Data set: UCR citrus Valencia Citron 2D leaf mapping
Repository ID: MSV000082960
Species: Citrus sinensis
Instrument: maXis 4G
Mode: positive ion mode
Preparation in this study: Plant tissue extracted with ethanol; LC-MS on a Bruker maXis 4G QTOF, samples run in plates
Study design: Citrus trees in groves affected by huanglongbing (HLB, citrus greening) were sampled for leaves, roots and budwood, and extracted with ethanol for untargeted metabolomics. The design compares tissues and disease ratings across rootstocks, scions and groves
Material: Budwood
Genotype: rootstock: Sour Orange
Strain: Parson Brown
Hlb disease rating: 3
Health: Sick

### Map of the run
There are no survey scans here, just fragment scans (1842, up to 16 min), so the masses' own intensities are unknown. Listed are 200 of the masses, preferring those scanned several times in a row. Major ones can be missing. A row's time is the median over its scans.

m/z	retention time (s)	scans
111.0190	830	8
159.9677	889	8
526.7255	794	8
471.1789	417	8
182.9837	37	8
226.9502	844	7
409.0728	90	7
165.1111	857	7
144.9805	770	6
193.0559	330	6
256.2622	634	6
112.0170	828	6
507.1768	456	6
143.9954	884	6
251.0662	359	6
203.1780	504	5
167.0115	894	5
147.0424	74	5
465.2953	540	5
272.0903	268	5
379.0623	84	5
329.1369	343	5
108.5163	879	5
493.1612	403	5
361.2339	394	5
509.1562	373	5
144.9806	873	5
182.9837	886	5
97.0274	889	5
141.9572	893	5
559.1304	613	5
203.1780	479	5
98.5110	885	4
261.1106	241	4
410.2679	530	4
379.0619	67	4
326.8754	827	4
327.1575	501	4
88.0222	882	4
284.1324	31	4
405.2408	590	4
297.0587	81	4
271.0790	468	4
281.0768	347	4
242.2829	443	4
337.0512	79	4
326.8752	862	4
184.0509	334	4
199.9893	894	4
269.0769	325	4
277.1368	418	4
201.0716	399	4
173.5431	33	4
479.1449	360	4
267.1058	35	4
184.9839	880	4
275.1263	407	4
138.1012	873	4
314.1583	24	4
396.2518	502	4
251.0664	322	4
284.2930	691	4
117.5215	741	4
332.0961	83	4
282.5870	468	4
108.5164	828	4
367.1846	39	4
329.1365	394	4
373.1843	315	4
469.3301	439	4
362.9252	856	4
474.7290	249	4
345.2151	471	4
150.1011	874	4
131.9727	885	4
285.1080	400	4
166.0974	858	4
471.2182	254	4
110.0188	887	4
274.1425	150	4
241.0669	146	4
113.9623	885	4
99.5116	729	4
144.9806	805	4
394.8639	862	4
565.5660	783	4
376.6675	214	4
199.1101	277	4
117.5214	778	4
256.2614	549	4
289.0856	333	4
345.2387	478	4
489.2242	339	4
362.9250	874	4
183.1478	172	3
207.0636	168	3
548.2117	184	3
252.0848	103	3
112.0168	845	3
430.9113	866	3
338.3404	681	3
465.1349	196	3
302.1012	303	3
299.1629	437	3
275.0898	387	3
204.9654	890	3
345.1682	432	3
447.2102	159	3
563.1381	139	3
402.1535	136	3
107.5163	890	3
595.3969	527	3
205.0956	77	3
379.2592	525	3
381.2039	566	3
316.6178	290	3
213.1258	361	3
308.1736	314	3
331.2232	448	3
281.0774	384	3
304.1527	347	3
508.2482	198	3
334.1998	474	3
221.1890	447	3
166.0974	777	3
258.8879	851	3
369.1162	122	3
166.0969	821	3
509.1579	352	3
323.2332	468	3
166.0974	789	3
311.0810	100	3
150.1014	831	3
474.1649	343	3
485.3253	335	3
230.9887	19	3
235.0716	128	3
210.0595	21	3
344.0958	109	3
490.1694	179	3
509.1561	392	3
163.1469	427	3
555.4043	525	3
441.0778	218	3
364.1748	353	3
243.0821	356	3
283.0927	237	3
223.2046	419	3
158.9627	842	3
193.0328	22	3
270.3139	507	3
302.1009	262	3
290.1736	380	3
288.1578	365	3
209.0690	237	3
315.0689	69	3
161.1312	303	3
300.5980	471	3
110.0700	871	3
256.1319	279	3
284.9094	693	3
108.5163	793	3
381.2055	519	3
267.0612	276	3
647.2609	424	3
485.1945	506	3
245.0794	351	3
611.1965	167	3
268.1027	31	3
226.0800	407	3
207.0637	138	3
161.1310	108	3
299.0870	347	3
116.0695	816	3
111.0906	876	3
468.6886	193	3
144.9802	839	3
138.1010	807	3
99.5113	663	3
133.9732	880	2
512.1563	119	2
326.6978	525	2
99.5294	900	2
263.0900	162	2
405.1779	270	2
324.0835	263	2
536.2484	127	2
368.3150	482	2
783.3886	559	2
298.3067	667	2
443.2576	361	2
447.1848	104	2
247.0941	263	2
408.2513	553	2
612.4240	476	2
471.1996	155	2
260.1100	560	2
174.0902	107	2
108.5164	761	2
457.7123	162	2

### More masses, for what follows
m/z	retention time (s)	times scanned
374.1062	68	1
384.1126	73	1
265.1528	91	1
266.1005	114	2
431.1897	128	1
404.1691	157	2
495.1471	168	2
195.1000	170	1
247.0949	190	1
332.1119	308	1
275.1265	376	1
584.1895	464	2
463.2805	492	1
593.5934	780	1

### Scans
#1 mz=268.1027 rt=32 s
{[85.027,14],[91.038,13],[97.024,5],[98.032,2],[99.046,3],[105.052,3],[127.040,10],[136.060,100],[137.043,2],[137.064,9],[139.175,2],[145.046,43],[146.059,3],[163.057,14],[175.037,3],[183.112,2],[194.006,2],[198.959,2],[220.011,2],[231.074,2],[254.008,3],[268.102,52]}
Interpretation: Tentatively Adenosine, Nc1ncnc2c1ncn2C1OC(CO)C(O)C1O (C10H13N5O4, [M+H]+). Estimated probability 0.50.
Ranked candidates for C10H13N5O4 [M+H]+: Adenosine, Nc1ncnc2c1ncn2C1OC(CO)C(O)C1O 50% | none of these 50%
Assigned peaks: 268.102: precursor | 91.038: C3H7O3+ (loss of C7H7N5O) | 85.027: C4H5O2+ (loss of C6H9N5O2)

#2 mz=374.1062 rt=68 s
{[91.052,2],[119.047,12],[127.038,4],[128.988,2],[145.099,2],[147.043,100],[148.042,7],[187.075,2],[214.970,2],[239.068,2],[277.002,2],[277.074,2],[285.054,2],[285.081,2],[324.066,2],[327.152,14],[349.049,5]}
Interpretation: Likely Coumaroyl + C6H9O8, O=C(C=Cc1ccc(O)cc1)OC(C(=O)O)C(O)C(O)C(O)C(=O)O or a close isomer (C15H16O10, [M+NH4]+). Estimated probability 0.71.
Ranked candidates for C15H16O10 [M+NH4]+: Coumaroyl + C6H9O8, O=C(C=Cc1ccc(O)cc1)OC(C(=O)O)C(O)C(O)C(O)C(=O)O 42% | O=C(C=Cc1ccc(OC(=O)C(O)CO)cc1)OOC(=O)C(O)CO 3% | none of these 55%
Assigned peaks: 147.043: C9H7O2+ | 127.038: C6H7O3+ | 119.047: C8H7O+

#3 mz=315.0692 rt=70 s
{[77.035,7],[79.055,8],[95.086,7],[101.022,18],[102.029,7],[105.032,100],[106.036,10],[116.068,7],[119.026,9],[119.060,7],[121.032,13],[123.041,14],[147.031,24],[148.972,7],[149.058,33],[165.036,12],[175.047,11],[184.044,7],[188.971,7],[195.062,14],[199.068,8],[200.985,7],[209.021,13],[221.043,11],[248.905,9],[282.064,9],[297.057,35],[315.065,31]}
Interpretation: Tentatively 2-benzoyloxy-3,4,5-trihydroxyhexanedioic acid, O=C(OC(C(=O)O)C(O)C(O)C(O)C(=O)O)c1ccccc1 (C13H14O9, [M+H]+). This scan alone may not settle the call. Estimated probability 0.58.
Ranked candidates for C13H14O9 [M+H]+: 2-benzoyloxy-3,4,5-trihydroxyhexanedioic acid, O=C(OC(C(=O)O)C(O)C(O)C(O)C(=O)O)c1ccccc1 58% | none of these 42%
Assigned peaks: 315.065: precursor | 297.057: C13H13O8+ (loss of H2O) | 221.043: C11H9O5+ (loss of C2H6O4) | 195.062: C10H11O4+ (loss of C3H4O5) | 149.058: C9H9O2+ (loss of C4H6O7) | 105.032: C7H5O+ | 101.022: C4H5O3+ | 95.086: C7H11+ | 79.055: C6H7+

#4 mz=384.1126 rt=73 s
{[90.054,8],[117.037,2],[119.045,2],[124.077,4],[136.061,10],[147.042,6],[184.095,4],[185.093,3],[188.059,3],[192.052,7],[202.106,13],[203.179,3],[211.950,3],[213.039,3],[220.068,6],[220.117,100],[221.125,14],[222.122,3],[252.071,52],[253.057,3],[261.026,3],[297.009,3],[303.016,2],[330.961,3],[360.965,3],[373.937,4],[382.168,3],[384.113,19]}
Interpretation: [M+H]+ of C14H17N5O8, probably S-N6-succinyladenosine, O=C(O)CC(Nc1ncnc2c1ncn2C1OC(CO)C(O)C1O)C(=O)O. Estimated probability 0.72.
Ranked candidates for C14H17N5O8 [M+H]+: S-N6-succinyladenosine, O=C(O)CC(Nc1ncnc2c1ncn2C1OC(CO)C(O)C1O)C(=O)O 72% | none of these 28%
Assigned peaks: 384.113: precursor | 252.071: C9H10N5O4+ (loss of C5H8O4) | 184.095: C9H14NO3+ | 147.042: C9H7O2+ | 136.061: C5H6N5+ protonated adenine | 90.054: C3H8NO2+

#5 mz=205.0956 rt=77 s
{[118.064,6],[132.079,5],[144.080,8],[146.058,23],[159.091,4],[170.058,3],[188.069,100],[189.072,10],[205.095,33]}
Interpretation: Putatively Tryptophan (C11H12N2O2, [M+H]+): NC(Cc1c[nH]c2ccccc12)C(=O)O Ambiguous: O=C(O)CNCc1c[nH]c2ccccc12 fits too.
Assigned peaks: 205.095: precursor | 188.069: C11H10NO2+ (loss of NH3) | 170.058: C11H8NO+ (loss of H2O + NH3) | 159.091: C10H11N2+ (loss of CH2O2) | 146.058: C9H8NO+ (loss of C2H5NO) | 144.080: C10H10N+ (loss of CH3NO2) | 132.079: C9H10N+ (loss of C2H3NO2) | 118.064: C8H8N+ (loss of C3H5NO2)

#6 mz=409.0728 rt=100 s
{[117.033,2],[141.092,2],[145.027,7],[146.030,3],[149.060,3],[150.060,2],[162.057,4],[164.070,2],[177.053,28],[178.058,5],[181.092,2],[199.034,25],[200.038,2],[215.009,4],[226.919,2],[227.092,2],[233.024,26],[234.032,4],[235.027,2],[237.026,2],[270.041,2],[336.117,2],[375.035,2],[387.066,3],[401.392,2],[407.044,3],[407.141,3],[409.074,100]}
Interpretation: [M+Na]+ of C16H18O11, probably O-Feruloylgalactaric acid, COc1cc(C=CC(=O)OC(C(=O)O)C(O)C(O)C(O)C(=O)O)ccc1O. Estimated probability 0.81. Likely class: Organooxygen compounds.
Ranked candidates for C16H18O11 [M+Na]+: O-Feruloylgalactaric acid, COc1cc(C=CC(=O)OC(C(=O)O)C(O)C(O)C(O)C(=O)O)ccc1O 81% | none of these 19%
Assigned peaks: 409.074: precursor | 233.024: C6H10NaO8+ (loss of C10H8O3) | 199.034: C10H8NaO3+ | 177.053: C10H9O3+ feruloyl acylium | 149.060: C9H9O2+ | 145.027: C9H5O2+ | 117.033: C8H5O+

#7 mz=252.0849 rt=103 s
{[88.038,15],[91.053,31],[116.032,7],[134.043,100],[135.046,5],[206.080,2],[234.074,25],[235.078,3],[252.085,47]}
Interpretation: Neutral formula C12H13NO5 ([M+H]+); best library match Phenylacetylaspartic acid, SMILES O=C(O)CC(NC(=O)Cc1ccccc1)C(=O)O.
Assigned peaks: 252.085: precursor | 234.074: C12H12NO4+ (loss of H2O) | 206.080: C11H12NO3+ (loss of CH2O2) | 134.043: C4H8NO4+ (loss of C8H6O) | 116.032: C4H6NO3+ (loss of C8H8O2) | 91.053: C7H7+ benzyl/tropylium | 88.038: C3H6NO2+ (loss of C9H8O3)

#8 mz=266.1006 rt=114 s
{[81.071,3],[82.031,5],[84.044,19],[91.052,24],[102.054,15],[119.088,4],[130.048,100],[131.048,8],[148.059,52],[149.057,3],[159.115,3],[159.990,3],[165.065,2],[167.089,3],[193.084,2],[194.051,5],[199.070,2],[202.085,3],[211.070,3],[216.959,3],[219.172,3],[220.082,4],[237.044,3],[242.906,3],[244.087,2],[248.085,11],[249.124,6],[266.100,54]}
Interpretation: [M+H]+ of C13H15NO5, probably N-Phenylacetylglutamic acid, O=C(O)CCC(NC(=O)Cc1ccccc1)C(=O)O. Estimated probability 0.82. Likely class: Carboxylic acids and derivatives.
Ranked candidates for C13H15NO5 [M+H]+: N-Phenylacetylglutamic acid, O=C(O)CCC(NC(=O)Cc1ccccc1)C(=O)O 82% | none of these 18%
Assigned peaks: 266.100: precursor | 148.059: C5H10NO4+ (loss of C8H6O) | 131.048: C9H7O+ (loss of C4H9NO4) | 130.048: C5H8NO3+ (loss of C8H8O2) | 102.054: C4H8NO2+ (loss of C9H8O3) | 84.044: C4H6NO+ (loss of C9H10O4)

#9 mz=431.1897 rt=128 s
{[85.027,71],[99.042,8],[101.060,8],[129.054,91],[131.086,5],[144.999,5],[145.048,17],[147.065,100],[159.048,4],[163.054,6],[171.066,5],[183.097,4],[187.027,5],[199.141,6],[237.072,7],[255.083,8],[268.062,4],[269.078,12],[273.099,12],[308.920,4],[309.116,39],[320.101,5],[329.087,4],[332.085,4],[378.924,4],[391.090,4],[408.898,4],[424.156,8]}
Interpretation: Tentatively 2-Phenylethyl D-rutinoside, CC1OC(OCC2OC(OCCc3ccccc3)C(O)C(O)C2O)C(O)C(O)C1O or a related isomer (C20H30O10, [M+H]+). Estimated probability 0.69. Likely class: Organooxygen compounds.
Ranked candidates for C20H30O10 [M+H]+: 2-Phenylethyl D-rutinoside, CC1OC(OCC2OC(OCCc3ccccc3)C(O)C(O)C2O)C(O)C(O)C1O 18% | none of these 82%
Assigned peaks: 329.087: C14H17O9+ (loss of C6H14O) | 309.116: C12H21O9+ (loss of C8H10O) | 255.083: C12H15O6+ (loss of C8H16O4) | 237.072: C12H13O5+ (loss of C8H18O5) | 163.054: C13H7+ | 147.065: C6H11O4+ | 145.048: C6H9O4+ | 129.054: C6H9O3+ | 101.060: C5H9O2+ | 85.027: C4H5O2+

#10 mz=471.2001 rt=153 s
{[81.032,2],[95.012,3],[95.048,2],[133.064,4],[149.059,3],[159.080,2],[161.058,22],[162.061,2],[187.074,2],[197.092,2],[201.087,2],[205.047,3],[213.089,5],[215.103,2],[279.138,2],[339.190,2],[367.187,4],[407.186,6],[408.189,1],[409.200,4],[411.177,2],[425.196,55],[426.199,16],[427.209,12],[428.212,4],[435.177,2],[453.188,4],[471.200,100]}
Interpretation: Tentative: Limonin (C26H30O8, [M+H]+), C1(=O)CC2OC(C)(C)C3CC(=O)C4(C)C(CCC5(C)C(c6ccoc6)OC(=O)C6OC654)C23CO1, or a close isomer.
Assigned peaks: 471.200: precursor | 453.188: C26H29O7+ (loss of H2O) | 435.177: C26H27O6+ (loss of 2 H2O) | 427.209: C25H31O6+ (loss of CO2) | 425.196: C25H29O6+ (loss of CH2O2) | 411.177: C24H27O6+ (loss of C2H4O2) | 409.200: C25H29O5+ (loss of CH2O3) | 367.187: C23H27O4+ (loss of C3H4O4) | 339.190: C22H27O3+ (loss of C4H4O5) | 213.089: C14H13O2+ | 205.047: C11H9O4+ | 187.074: C12H11O2+ | 161.058: C10H9O2+ | 159.080: C11H11O+ | 149.059: C9H9O2+ | 133.064: C9H9O+ | 95.048: C6H7O+ | 95.012: C5H3O2+ | 81.032: C5H5O+

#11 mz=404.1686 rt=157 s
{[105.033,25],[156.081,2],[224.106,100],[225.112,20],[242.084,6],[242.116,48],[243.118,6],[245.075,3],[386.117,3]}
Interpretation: Tentatively O=C(NCC(OC1OC(CO)C(O)C(O)C1O)c1ccccc1)c1ccccc1 or a related isomer (C21H25NO7, [M+H]+). Estimated probability 0.69.
Assigned peaks: 242.116: C15H16NO2+ (loss of C6H10O5) | 224.106: C15H14NO+ (loss of C6H12O6) | 105.033: C7H5O+

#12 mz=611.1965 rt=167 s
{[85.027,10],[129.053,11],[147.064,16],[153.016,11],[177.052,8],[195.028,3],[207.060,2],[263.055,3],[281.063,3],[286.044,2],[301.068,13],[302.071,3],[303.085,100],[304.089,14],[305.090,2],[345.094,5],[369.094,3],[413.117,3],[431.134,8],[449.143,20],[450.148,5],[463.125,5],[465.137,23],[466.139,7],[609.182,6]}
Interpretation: [M+H]+ of C28H34O15. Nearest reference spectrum Hesperidin, COc1ccc(C2CC(=O)c3c(O)cc(OC4OC(COC5OC(C)C(O)C(O)C5O)C(O)C(O)C4O)cc3O2)cc1O; the fit is partial, so an isomer is as likely. The isomer Neohesperidin (COc1ccc(C2CC(=O)c3c(O)cc(OC4OC(CO)C(O)C(O)C4OC4OC(C)C(O)C(O)C4O)cc3O2)cc1O) fits about as well.
Assigned peaks: 465.137: C22H25O11+ (loss of C6H10O4) | 449.143: C22H25O10+ (loss of C6H10O5) | 369.094: C20H17O7+ | 345.094: C18H17O7+ | 303.085: C16H15O6+ | 263.055: C13H11O6+ | 195.028: C9H7O5+ | 177.052: C10H9O3+ | 153.016: C7H5O4+ | 147.064: C6H11O4+ | 129.053: C6H9O3+ | 85.027: C4H5O2+

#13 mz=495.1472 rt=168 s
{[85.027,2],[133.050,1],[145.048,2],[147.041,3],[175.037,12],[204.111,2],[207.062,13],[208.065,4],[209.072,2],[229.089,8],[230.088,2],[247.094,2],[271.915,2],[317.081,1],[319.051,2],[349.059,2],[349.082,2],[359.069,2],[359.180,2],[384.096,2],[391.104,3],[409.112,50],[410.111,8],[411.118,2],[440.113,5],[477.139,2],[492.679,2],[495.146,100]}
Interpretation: Likely COc1cc(C=CC(=O)OCC2OC(OC(C)(C)C(=O)O)C(O)C(O)C2O)cc(OC)c1O or a close isomer (C21H28O12, [M+Na]+). Estimated probability 0.70. Likely class: Cinnamic acids and derivatives.
Assigned peaks: 495.146: precursor | 409.112: C19H21O10+ | 359.069: C16H16NaO8+ (loss of C5H12O4) | 247.094: C14H15O4+ | 229.089: C7H17O8+ | 175.037: C10H7O3+ | 85.027: C4H5O2+

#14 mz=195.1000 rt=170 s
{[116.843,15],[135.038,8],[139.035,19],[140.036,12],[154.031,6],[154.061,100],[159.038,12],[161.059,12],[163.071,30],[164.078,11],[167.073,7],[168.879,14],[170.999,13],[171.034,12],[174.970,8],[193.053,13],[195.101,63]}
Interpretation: Tentatively Methoxyeugenol, C=CCc1cc(OC)c(O)c(OC)c1 or a related isomer (C11H14O3, [M+H]+).

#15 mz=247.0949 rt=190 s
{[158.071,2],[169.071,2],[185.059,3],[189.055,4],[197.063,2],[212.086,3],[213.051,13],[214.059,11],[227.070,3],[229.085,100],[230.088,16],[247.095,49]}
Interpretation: Tentatively Marmesin, CC(C)(O)C1Cc2cc3ccc(=O)oc3cc2O1 (C14H14O4, [M+H]+). Estimated probability 0.64. Likely class: Coumarins and derivatives.
Ranked candidates for C14H14O4 [M+H]+: Marmesin, CC(C)(O)C1Cc2cc3ccc(=O)oc3cc2O1 64% | Aegelinol, CC1(C)Oc2cc3oc(=O)ccc3cc2CC1O 9% | CC(C)(O)C1COc2cc3oc(=O)ccc3cc21 3% | none of these 24%
Assigned peaks: 247.095: precursor | 229.085: C14H13O3+ (loss of H2O) | 213.051: C13H9O3+

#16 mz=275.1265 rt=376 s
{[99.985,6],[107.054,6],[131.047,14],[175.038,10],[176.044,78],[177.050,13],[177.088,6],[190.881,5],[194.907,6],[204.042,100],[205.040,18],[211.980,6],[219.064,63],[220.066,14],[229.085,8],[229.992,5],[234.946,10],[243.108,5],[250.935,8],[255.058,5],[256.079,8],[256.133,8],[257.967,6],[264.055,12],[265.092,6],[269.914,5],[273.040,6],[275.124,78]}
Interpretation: Tentatively O-Methylcedrelopsin, COc1cc2ccc(=O)oc2c(CC=C(C)C)c1OC or a related isomer (C16H18O4, [M+H]+). Estimated probability 0.56. Likely class: Coumarins and derivatives.
Assigned peaks: 275.124: precursor | 229.085: C14H13O3+ (loss of C2H6O) | 219.064: C12H11O4+ (loss of C4H8) | 177.088: C11H13O2+ (loss of C5H6O2) | 175.038: C10H7O3+ (loss of C6H12O) | 131.047: C9H7O+ (loss of C7H12O3)

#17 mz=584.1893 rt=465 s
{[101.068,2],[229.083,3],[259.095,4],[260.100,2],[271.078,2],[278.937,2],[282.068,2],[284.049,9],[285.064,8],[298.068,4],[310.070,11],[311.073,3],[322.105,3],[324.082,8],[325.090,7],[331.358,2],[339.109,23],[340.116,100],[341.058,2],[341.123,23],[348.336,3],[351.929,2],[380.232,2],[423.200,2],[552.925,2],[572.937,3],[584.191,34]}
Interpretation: Tentatively Cn1c2c(OC3c4c(ccc5ccc(=O)oc45)OC(C)(C)C3O)c(O)ccc2c(=O)c2c(O)cc3c(c21)C=CC(C)(C)O3 or a related isomer (C33H29NO9, [M+H]+). Estimated probability 0.52. Likely class: Quinolines and derivatives.
Ranked candidates for C33H29NO9 [M+H]+: Cn1c2c(OC3c4c(ccc5ccc(=O)oc45)OC(C)(C)C3O)c(O)ccc2c(=O)c2c(O)cc3c(c21)C=CC(C)(C)O3 41% | none of these 59%
Assigned peaks: 584.191: precursor | 340.116: C19H18NO5+ | 325.090: C15H17O8+ | 324.082: C18H14NO5+ | 310.070: C17H12NO5+

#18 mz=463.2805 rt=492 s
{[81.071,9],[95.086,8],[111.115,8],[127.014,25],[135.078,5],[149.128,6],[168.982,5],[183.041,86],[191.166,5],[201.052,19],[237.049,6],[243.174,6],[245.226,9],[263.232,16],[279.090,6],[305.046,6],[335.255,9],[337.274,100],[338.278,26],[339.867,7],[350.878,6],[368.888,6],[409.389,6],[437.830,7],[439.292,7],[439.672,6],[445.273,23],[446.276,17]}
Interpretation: Likely CCCCCC=CCC=CCCCCCCCC(=O)OCC(O)COP(=O)(O)OCC or a close isomer (C23H43O7P, [M+H]+). Estimated probability 0.71.
Assigned peaks: 337.274: C21H37O3+ (loss of C2H7O4P) | 335.255: C21H35O3+ | 245.226: C18H29+ | 243.174: C17H23O+ | 237.049: C8H14O6P+ | 135.078: C9H11O+ | 127.014: C2H8O4P+ | 111.115: C8H15+ | 95.086: C7H11+

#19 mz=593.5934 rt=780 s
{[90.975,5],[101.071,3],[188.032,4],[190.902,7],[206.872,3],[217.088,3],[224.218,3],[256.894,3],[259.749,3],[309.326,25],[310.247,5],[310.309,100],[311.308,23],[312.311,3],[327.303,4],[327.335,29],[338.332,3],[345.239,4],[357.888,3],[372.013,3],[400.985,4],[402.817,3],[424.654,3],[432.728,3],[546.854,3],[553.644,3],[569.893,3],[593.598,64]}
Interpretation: Tentatively CCCCCCCCCCCCCCCCCC(=O)NCCNC(=O)CCCCCCCCCCCCCCCCC or a related isomer (C38H76N2O2, [M+H]+). This scan alone may not settle the call. Estimated probability 0.66.
Assigned peaks: 593.598: precursor | 327.335: C20H43N2O+ | 310.309: C20H40NO+ | 309.326: C20H41N2+

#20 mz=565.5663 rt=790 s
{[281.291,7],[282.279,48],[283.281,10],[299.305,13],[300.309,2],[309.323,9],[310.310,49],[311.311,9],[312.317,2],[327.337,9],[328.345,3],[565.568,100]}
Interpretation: Likely N-[2-(hexadecanoylamino)ethyl]octadecanamide, CCCCCCCCCCCCCCCCCC(=O)NCCNC(=O)CCCCCCCCCCCCCCC or a close isomer (C36H72N2O2, [M+H]+). Estimated probability 0.73. Likely class: Fatty Acyls.
Assigned peaks: 565.568: precursor | 327.337: C20H43N2O+ | 310.310: C20H40NO+ | 309.323: C20H41N2+ | 299.305: C18H39N2O+ | 282.279: C18H36NO+ | 281.291: C18H37N2+

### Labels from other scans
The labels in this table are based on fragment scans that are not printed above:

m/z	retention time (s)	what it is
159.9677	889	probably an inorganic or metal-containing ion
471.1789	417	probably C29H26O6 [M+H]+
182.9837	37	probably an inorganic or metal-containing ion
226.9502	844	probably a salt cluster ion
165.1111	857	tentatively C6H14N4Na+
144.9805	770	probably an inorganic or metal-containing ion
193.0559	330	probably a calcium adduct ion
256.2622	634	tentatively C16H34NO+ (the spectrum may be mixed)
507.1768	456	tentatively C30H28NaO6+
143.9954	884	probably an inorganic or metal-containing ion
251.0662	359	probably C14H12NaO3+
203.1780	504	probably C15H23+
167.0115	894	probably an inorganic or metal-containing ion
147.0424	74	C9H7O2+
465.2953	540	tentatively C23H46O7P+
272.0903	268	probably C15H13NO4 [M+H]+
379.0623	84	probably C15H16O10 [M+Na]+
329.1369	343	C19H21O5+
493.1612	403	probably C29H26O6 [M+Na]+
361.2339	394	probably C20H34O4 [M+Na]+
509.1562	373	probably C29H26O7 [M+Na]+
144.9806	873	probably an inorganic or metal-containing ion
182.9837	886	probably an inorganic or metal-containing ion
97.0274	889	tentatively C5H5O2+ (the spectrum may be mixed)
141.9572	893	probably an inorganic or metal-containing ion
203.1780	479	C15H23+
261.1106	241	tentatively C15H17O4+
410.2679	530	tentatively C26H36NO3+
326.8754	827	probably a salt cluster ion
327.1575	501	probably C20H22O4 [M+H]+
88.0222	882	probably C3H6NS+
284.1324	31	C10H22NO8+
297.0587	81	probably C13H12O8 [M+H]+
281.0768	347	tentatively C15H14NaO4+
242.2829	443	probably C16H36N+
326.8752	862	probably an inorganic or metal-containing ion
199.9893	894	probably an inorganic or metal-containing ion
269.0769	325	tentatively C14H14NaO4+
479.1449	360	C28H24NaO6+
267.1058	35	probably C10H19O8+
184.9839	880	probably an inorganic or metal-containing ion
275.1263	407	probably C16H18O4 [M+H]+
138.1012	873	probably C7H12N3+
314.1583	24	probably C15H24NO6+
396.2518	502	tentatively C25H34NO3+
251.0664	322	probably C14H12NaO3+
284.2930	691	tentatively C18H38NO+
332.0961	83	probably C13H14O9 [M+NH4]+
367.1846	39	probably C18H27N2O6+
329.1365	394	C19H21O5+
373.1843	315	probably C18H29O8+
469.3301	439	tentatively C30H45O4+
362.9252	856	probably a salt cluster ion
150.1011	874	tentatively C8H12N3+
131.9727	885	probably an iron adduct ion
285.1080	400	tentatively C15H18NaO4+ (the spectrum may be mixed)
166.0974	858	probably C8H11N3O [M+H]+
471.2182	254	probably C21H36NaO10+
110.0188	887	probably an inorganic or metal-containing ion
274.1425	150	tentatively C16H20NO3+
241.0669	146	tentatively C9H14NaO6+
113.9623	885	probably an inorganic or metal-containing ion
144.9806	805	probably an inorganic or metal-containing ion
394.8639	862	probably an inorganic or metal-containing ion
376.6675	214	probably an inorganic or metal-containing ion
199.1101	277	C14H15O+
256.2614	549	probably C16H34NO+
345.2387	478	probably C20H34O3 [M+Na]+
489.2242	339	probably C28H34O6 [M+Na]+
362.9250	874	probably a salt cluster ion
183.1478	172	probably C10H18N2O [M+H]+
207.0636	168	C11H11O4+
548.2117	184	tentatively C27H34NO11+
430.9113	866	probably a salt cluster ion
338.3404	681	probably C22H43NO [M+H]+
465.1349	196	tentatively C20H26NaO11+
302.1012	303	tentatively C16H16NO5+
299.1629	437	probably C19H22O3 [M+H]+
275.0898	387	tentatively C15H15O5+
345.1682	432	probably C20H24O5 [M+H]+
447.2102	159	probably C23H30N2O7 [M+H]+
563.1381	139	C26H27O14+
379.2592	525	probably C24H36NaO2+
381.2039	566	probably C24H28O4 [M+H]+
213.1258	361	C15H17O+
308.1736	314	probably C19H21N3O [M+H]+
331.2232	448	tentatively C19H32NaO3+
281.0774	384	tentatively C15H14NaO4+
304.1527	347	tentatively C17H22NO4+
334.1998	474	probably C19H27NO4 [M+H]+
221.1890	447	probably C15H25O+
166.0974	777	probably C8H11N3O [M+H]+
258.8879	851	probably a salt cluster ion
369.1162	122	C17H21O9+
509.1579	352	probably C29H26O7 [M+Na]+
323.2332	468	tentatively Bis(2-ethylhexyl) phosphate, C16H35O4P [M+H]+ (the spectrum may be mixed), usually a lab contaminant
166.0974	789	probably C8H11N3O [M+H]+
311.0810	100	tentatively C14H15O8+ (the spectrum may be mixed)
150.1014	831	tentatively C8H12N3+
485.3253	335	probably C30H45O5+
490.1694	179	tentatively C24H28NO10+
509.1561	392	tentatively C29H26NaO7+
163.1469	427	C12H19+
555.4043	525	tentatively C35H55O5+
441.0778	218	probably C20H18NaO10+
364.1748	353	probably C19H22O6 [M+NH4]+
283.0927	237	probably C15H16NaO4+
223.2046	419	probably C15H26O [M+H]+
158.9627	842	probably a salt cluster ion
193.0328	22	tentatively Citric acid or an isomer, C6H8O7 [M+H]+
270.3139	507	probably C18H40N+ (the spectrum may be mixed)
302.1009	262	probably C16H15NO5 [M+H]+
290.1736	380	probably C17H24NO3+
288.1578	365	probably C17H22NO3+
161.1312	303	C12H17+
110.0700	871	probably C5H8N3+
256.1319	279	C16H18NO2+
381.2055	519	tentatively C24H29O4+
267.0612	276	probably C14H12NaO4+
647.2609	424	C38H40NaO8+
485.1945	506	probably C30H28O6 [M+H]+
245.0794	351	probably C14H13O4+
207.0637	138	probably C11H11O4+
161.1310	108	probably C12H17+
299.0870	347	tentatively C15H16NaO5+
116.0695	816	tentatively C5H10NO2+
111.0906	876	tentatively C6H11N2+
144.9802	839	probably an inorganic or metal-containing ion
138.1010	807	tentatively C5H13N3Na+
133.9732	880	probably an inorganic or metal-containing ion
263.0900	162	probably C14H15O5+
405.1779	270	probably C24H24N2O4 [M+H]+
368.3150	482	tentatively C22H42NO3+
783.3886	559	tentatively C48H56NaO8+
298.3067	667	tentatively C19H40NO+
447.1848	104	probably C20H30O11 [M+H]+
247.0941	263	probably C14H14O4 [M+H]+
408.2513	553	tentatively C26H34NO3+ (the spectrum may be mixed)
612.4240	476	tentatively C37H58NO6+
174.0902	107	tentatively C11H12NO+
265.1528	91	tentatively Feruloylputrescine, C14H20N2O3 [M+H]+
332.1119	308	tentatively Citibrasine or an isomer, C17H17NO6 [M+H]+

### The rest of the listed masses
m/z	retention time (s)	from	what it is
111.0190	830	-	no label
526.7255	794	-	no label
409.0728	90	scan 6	likely O-Feruloylgalactaric acid, C16H18O11 [M+Na]+
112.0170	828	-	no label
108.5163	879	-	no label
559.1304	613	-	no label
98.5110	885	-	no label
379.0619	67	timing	probably [M+Na]+ of the molecule that gives 374.1062 (likely Coumaroyl + C6H9O8 or an isomer)
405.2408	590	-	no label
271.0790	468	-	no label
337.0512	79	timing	probably [M+Na]+ of the molecule that gives 332.0961 (C13H14O9)
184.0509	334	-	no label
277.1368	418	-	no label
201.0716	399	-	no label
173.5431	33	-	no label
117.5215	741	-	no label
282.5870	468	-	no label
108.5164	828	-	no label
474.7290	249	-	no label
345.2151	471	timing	probably [M+Na]+ of the molecule that gives 323.2332 (tentatively Bis(2-ethylhexyl) phosphate), usually a lab contaminant
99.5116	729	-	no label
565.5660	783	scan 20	likely N-[2-(hexadecanoylamino)ethyl]octadecanamide or an isomer, C36H72N2O2 [M+H]+, usually a lab contaminant
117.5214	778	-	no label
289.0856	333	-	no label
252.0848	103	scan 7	putatively Phenylacetylaspartic acid, C12H13NO5 [M+H]+
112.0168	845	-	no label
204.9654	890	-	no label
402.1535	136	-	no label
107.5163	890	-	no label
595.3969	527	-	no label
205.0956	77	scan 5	putatively Tryptophan or an isomer, C11H12N2O2 [M+H]+
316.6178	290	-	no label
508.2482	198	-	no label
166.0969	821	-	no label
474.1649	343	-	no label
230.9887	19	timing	probably [M+K]+ of the molecule that gives 193.0328 (tentatively Citric acid or an isomer)
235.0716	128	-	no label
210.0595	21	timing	probably [M+NH4]+ of the molecule that gives 193.0328 (tentatively Citric acid or an isomer)
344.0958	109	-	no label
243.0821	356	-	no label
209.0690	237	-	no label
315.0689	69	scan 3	tentatively 2-benzoyloxy-3,4,5-trihydroxyhexanedioic acid, C13H14O9 [M+H]+
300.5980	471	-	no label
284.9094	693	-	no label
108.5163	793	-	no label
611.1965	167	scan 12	tentatively Hesperidin or an isomer, C28H34O15 [M+H]+
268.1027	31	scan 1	tentatively Adenosine, C10H13N5O4 [M+H]+
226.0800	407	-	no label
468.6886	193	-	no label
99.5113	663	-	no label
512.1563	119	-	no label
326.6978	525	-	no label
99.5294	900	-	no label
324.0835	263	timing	probably [M+Na]+ of the molecule that gives 302.1009 (C16H15NO5)
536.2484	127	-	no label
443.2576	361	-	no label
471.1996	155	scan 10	tentatively Limonin or an isomer, C26H30O8 [M+H]+
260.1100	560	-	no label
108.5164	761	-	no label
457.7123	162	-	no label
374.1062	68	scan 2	likely Coumaroyl + C6H9O8 or an isomer, C15H16O10 [M+NH4]+
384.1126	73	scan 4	likely S-N6-succinyladenosine, C14H17N5O8 [M+H]+
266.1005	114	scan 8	likely N-Phenylacetylglutamic acid, C13H15NO5 [M+H]+
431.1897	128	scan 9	tentatively 2-Phenylethyl D-rutinoside or an isomer, C20H30O10 [M+H]+
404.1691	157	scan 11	tentatively O=C(NCC(OC1OC(CO)C(O)C(O)C1O)c1ccccc1)c1ccccc1 or an isomer, C21H25NO7 [M+H]+
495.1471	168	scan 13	likely COc1cc(C=CC(=O)OCC2OC(OC(C)(C)C(=O)O)C(O)C(O)C2O)cc(OC)c1O or an isomer, C21H28O12 [M+Na]+
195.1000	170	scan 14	tentatively Methoxyeugenol or an isomer, C11H14O3 [M+H]+
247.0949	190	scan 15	tentatively Marmesin, C14H14O4 [M+H]+
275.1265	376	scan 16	tentatively O-Methylcedrelopsin or an isomer, C16H18O4 [M+H]+
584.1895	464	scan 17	tentatively Cn1c2c(OC3c4c(ccc5ccc(=O)oc45)OC(C)(C)C3O)c(O)ccc2c(=O)c2c(O)cc3c(c21)C=CC(C)(C)O3 or an isomer, C33H29NO9 [M+H]+
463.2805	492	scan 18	likely CCCCCC=CCC=CCCCCCCCC(=O)OCC(O)COP(=O)(O)OCC or an isomer, C23H43O7P [M+H]+
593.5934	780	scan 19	tentatively CCCCCCCCCCCCCCCCCC(=O)NCCNC(=O)CCCCCCCCCCCCCCCCC or an isomer, C38H76N2O2 [M+H]+, usually a lab contaminant

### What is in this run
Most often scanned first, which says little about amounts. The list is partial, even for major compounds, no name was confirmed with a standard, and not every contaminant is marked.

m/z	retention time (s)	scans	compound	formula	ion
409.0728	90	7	likely O-Feruloylgalactaric acid	C16H18O11	[M+Na]+
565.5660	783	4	likely N-[2-(hexadecanoylamino)ethyl]octadecanamide or an isomer, usually a lab contaminant	C36H72N2O2	[M+H]+
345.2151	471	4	tentatively Bis(2-ethylhexyl) phosphate (the spectrum may be mixed), usually a lab contaminant	C16H35O4P	probably [M+Na]+
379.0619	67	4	likely Coumaroyl + C6H9O8 or an isomer	C15H16O10	probably [M+Na]+
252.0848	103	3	putatively Phenylacetylaspartic acid	C12H13NO5	[M+H]+
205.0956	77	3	putatively Tryptophan or an isomer	C11H12N2O2	[M+H]+
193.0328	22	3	tentatively Citric acid or an isomer	C6H8O7	[M+H]+
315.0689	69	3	tentatively 2-benzoyloxy-3,4,5-trihydroxyhexanedioic acid	C13H14O9	[M+H]+
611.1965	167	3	tentatively Hesperidin or an isomer	C28H34O15	[M+H]+
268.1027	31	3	tentatively Adenosine	C10H13N5O4	[M+H]+
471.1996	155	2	tentatively Limonin or an isomer	C26H30O8	[M+H]+
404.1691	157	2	tentatively O=C(NCC(OC1OC(CO)C(O)C(O)C1O)c1ccccc1)c1ccccc1 or an isomer	C21H25NO7	[M+H]+
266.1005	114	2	likely N-Phenylacetylglutamic acid	C13H15NO5	[M+H]+
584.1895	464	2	tentatively Cn1c2c(OC3c4c(ccc5ccc(=O)oc45)OC(C)(C)C3O)c(O)ccc2c(=O)c2c(O)cc3c(c21)C=CC(C)(C)O3 or an isomer	C33H29NO9	[M+H]+
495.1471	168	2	likely COc1cc(C=CC(=O)OCC2OC(OC(C)(C)C(=O)O)C(O)C(O)C2O)cc(OC)c1O or an isomer	C21H28O12	[M+Na]+
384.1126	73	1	likely S-N6-succinyladenosine	C14H17N5O8	[M+H]+
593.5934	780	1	tentatively CCCCCCCCCCCCCCCCCC(=O)NCCNC(=O)CCCCCCCCCCCCCCCCC or an isomer, usually a lab contaminant	C38H76N2O2	[M+H]+
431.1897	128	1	tentatively 2-Phenylethyl D-rutinoside or an isomer	C20H30O10	[M+H]+
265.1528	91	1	tentatively Feruloylputrescine	C14H20N2O3	[M+H]+
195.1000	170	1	tentatively Methoxyeugenol or an isomer	C11H14O3	[M+H]+
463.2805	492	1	likely CCCCCC=CCC=CCCCCCCCC(=O)OCC(O)COP(=O)(O)OCC or an isomer	C23H43O7P	[M+H]+
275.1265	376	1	tentatively O-Methylcedrelopsin or an isomer	C16H18O4	[M+H]+
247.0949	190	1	tentatively Marmesin	C14H14O4	[M+H]+
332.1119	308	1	tentatively Citibrasine or an isomer	C17H17NO6	[M+H]+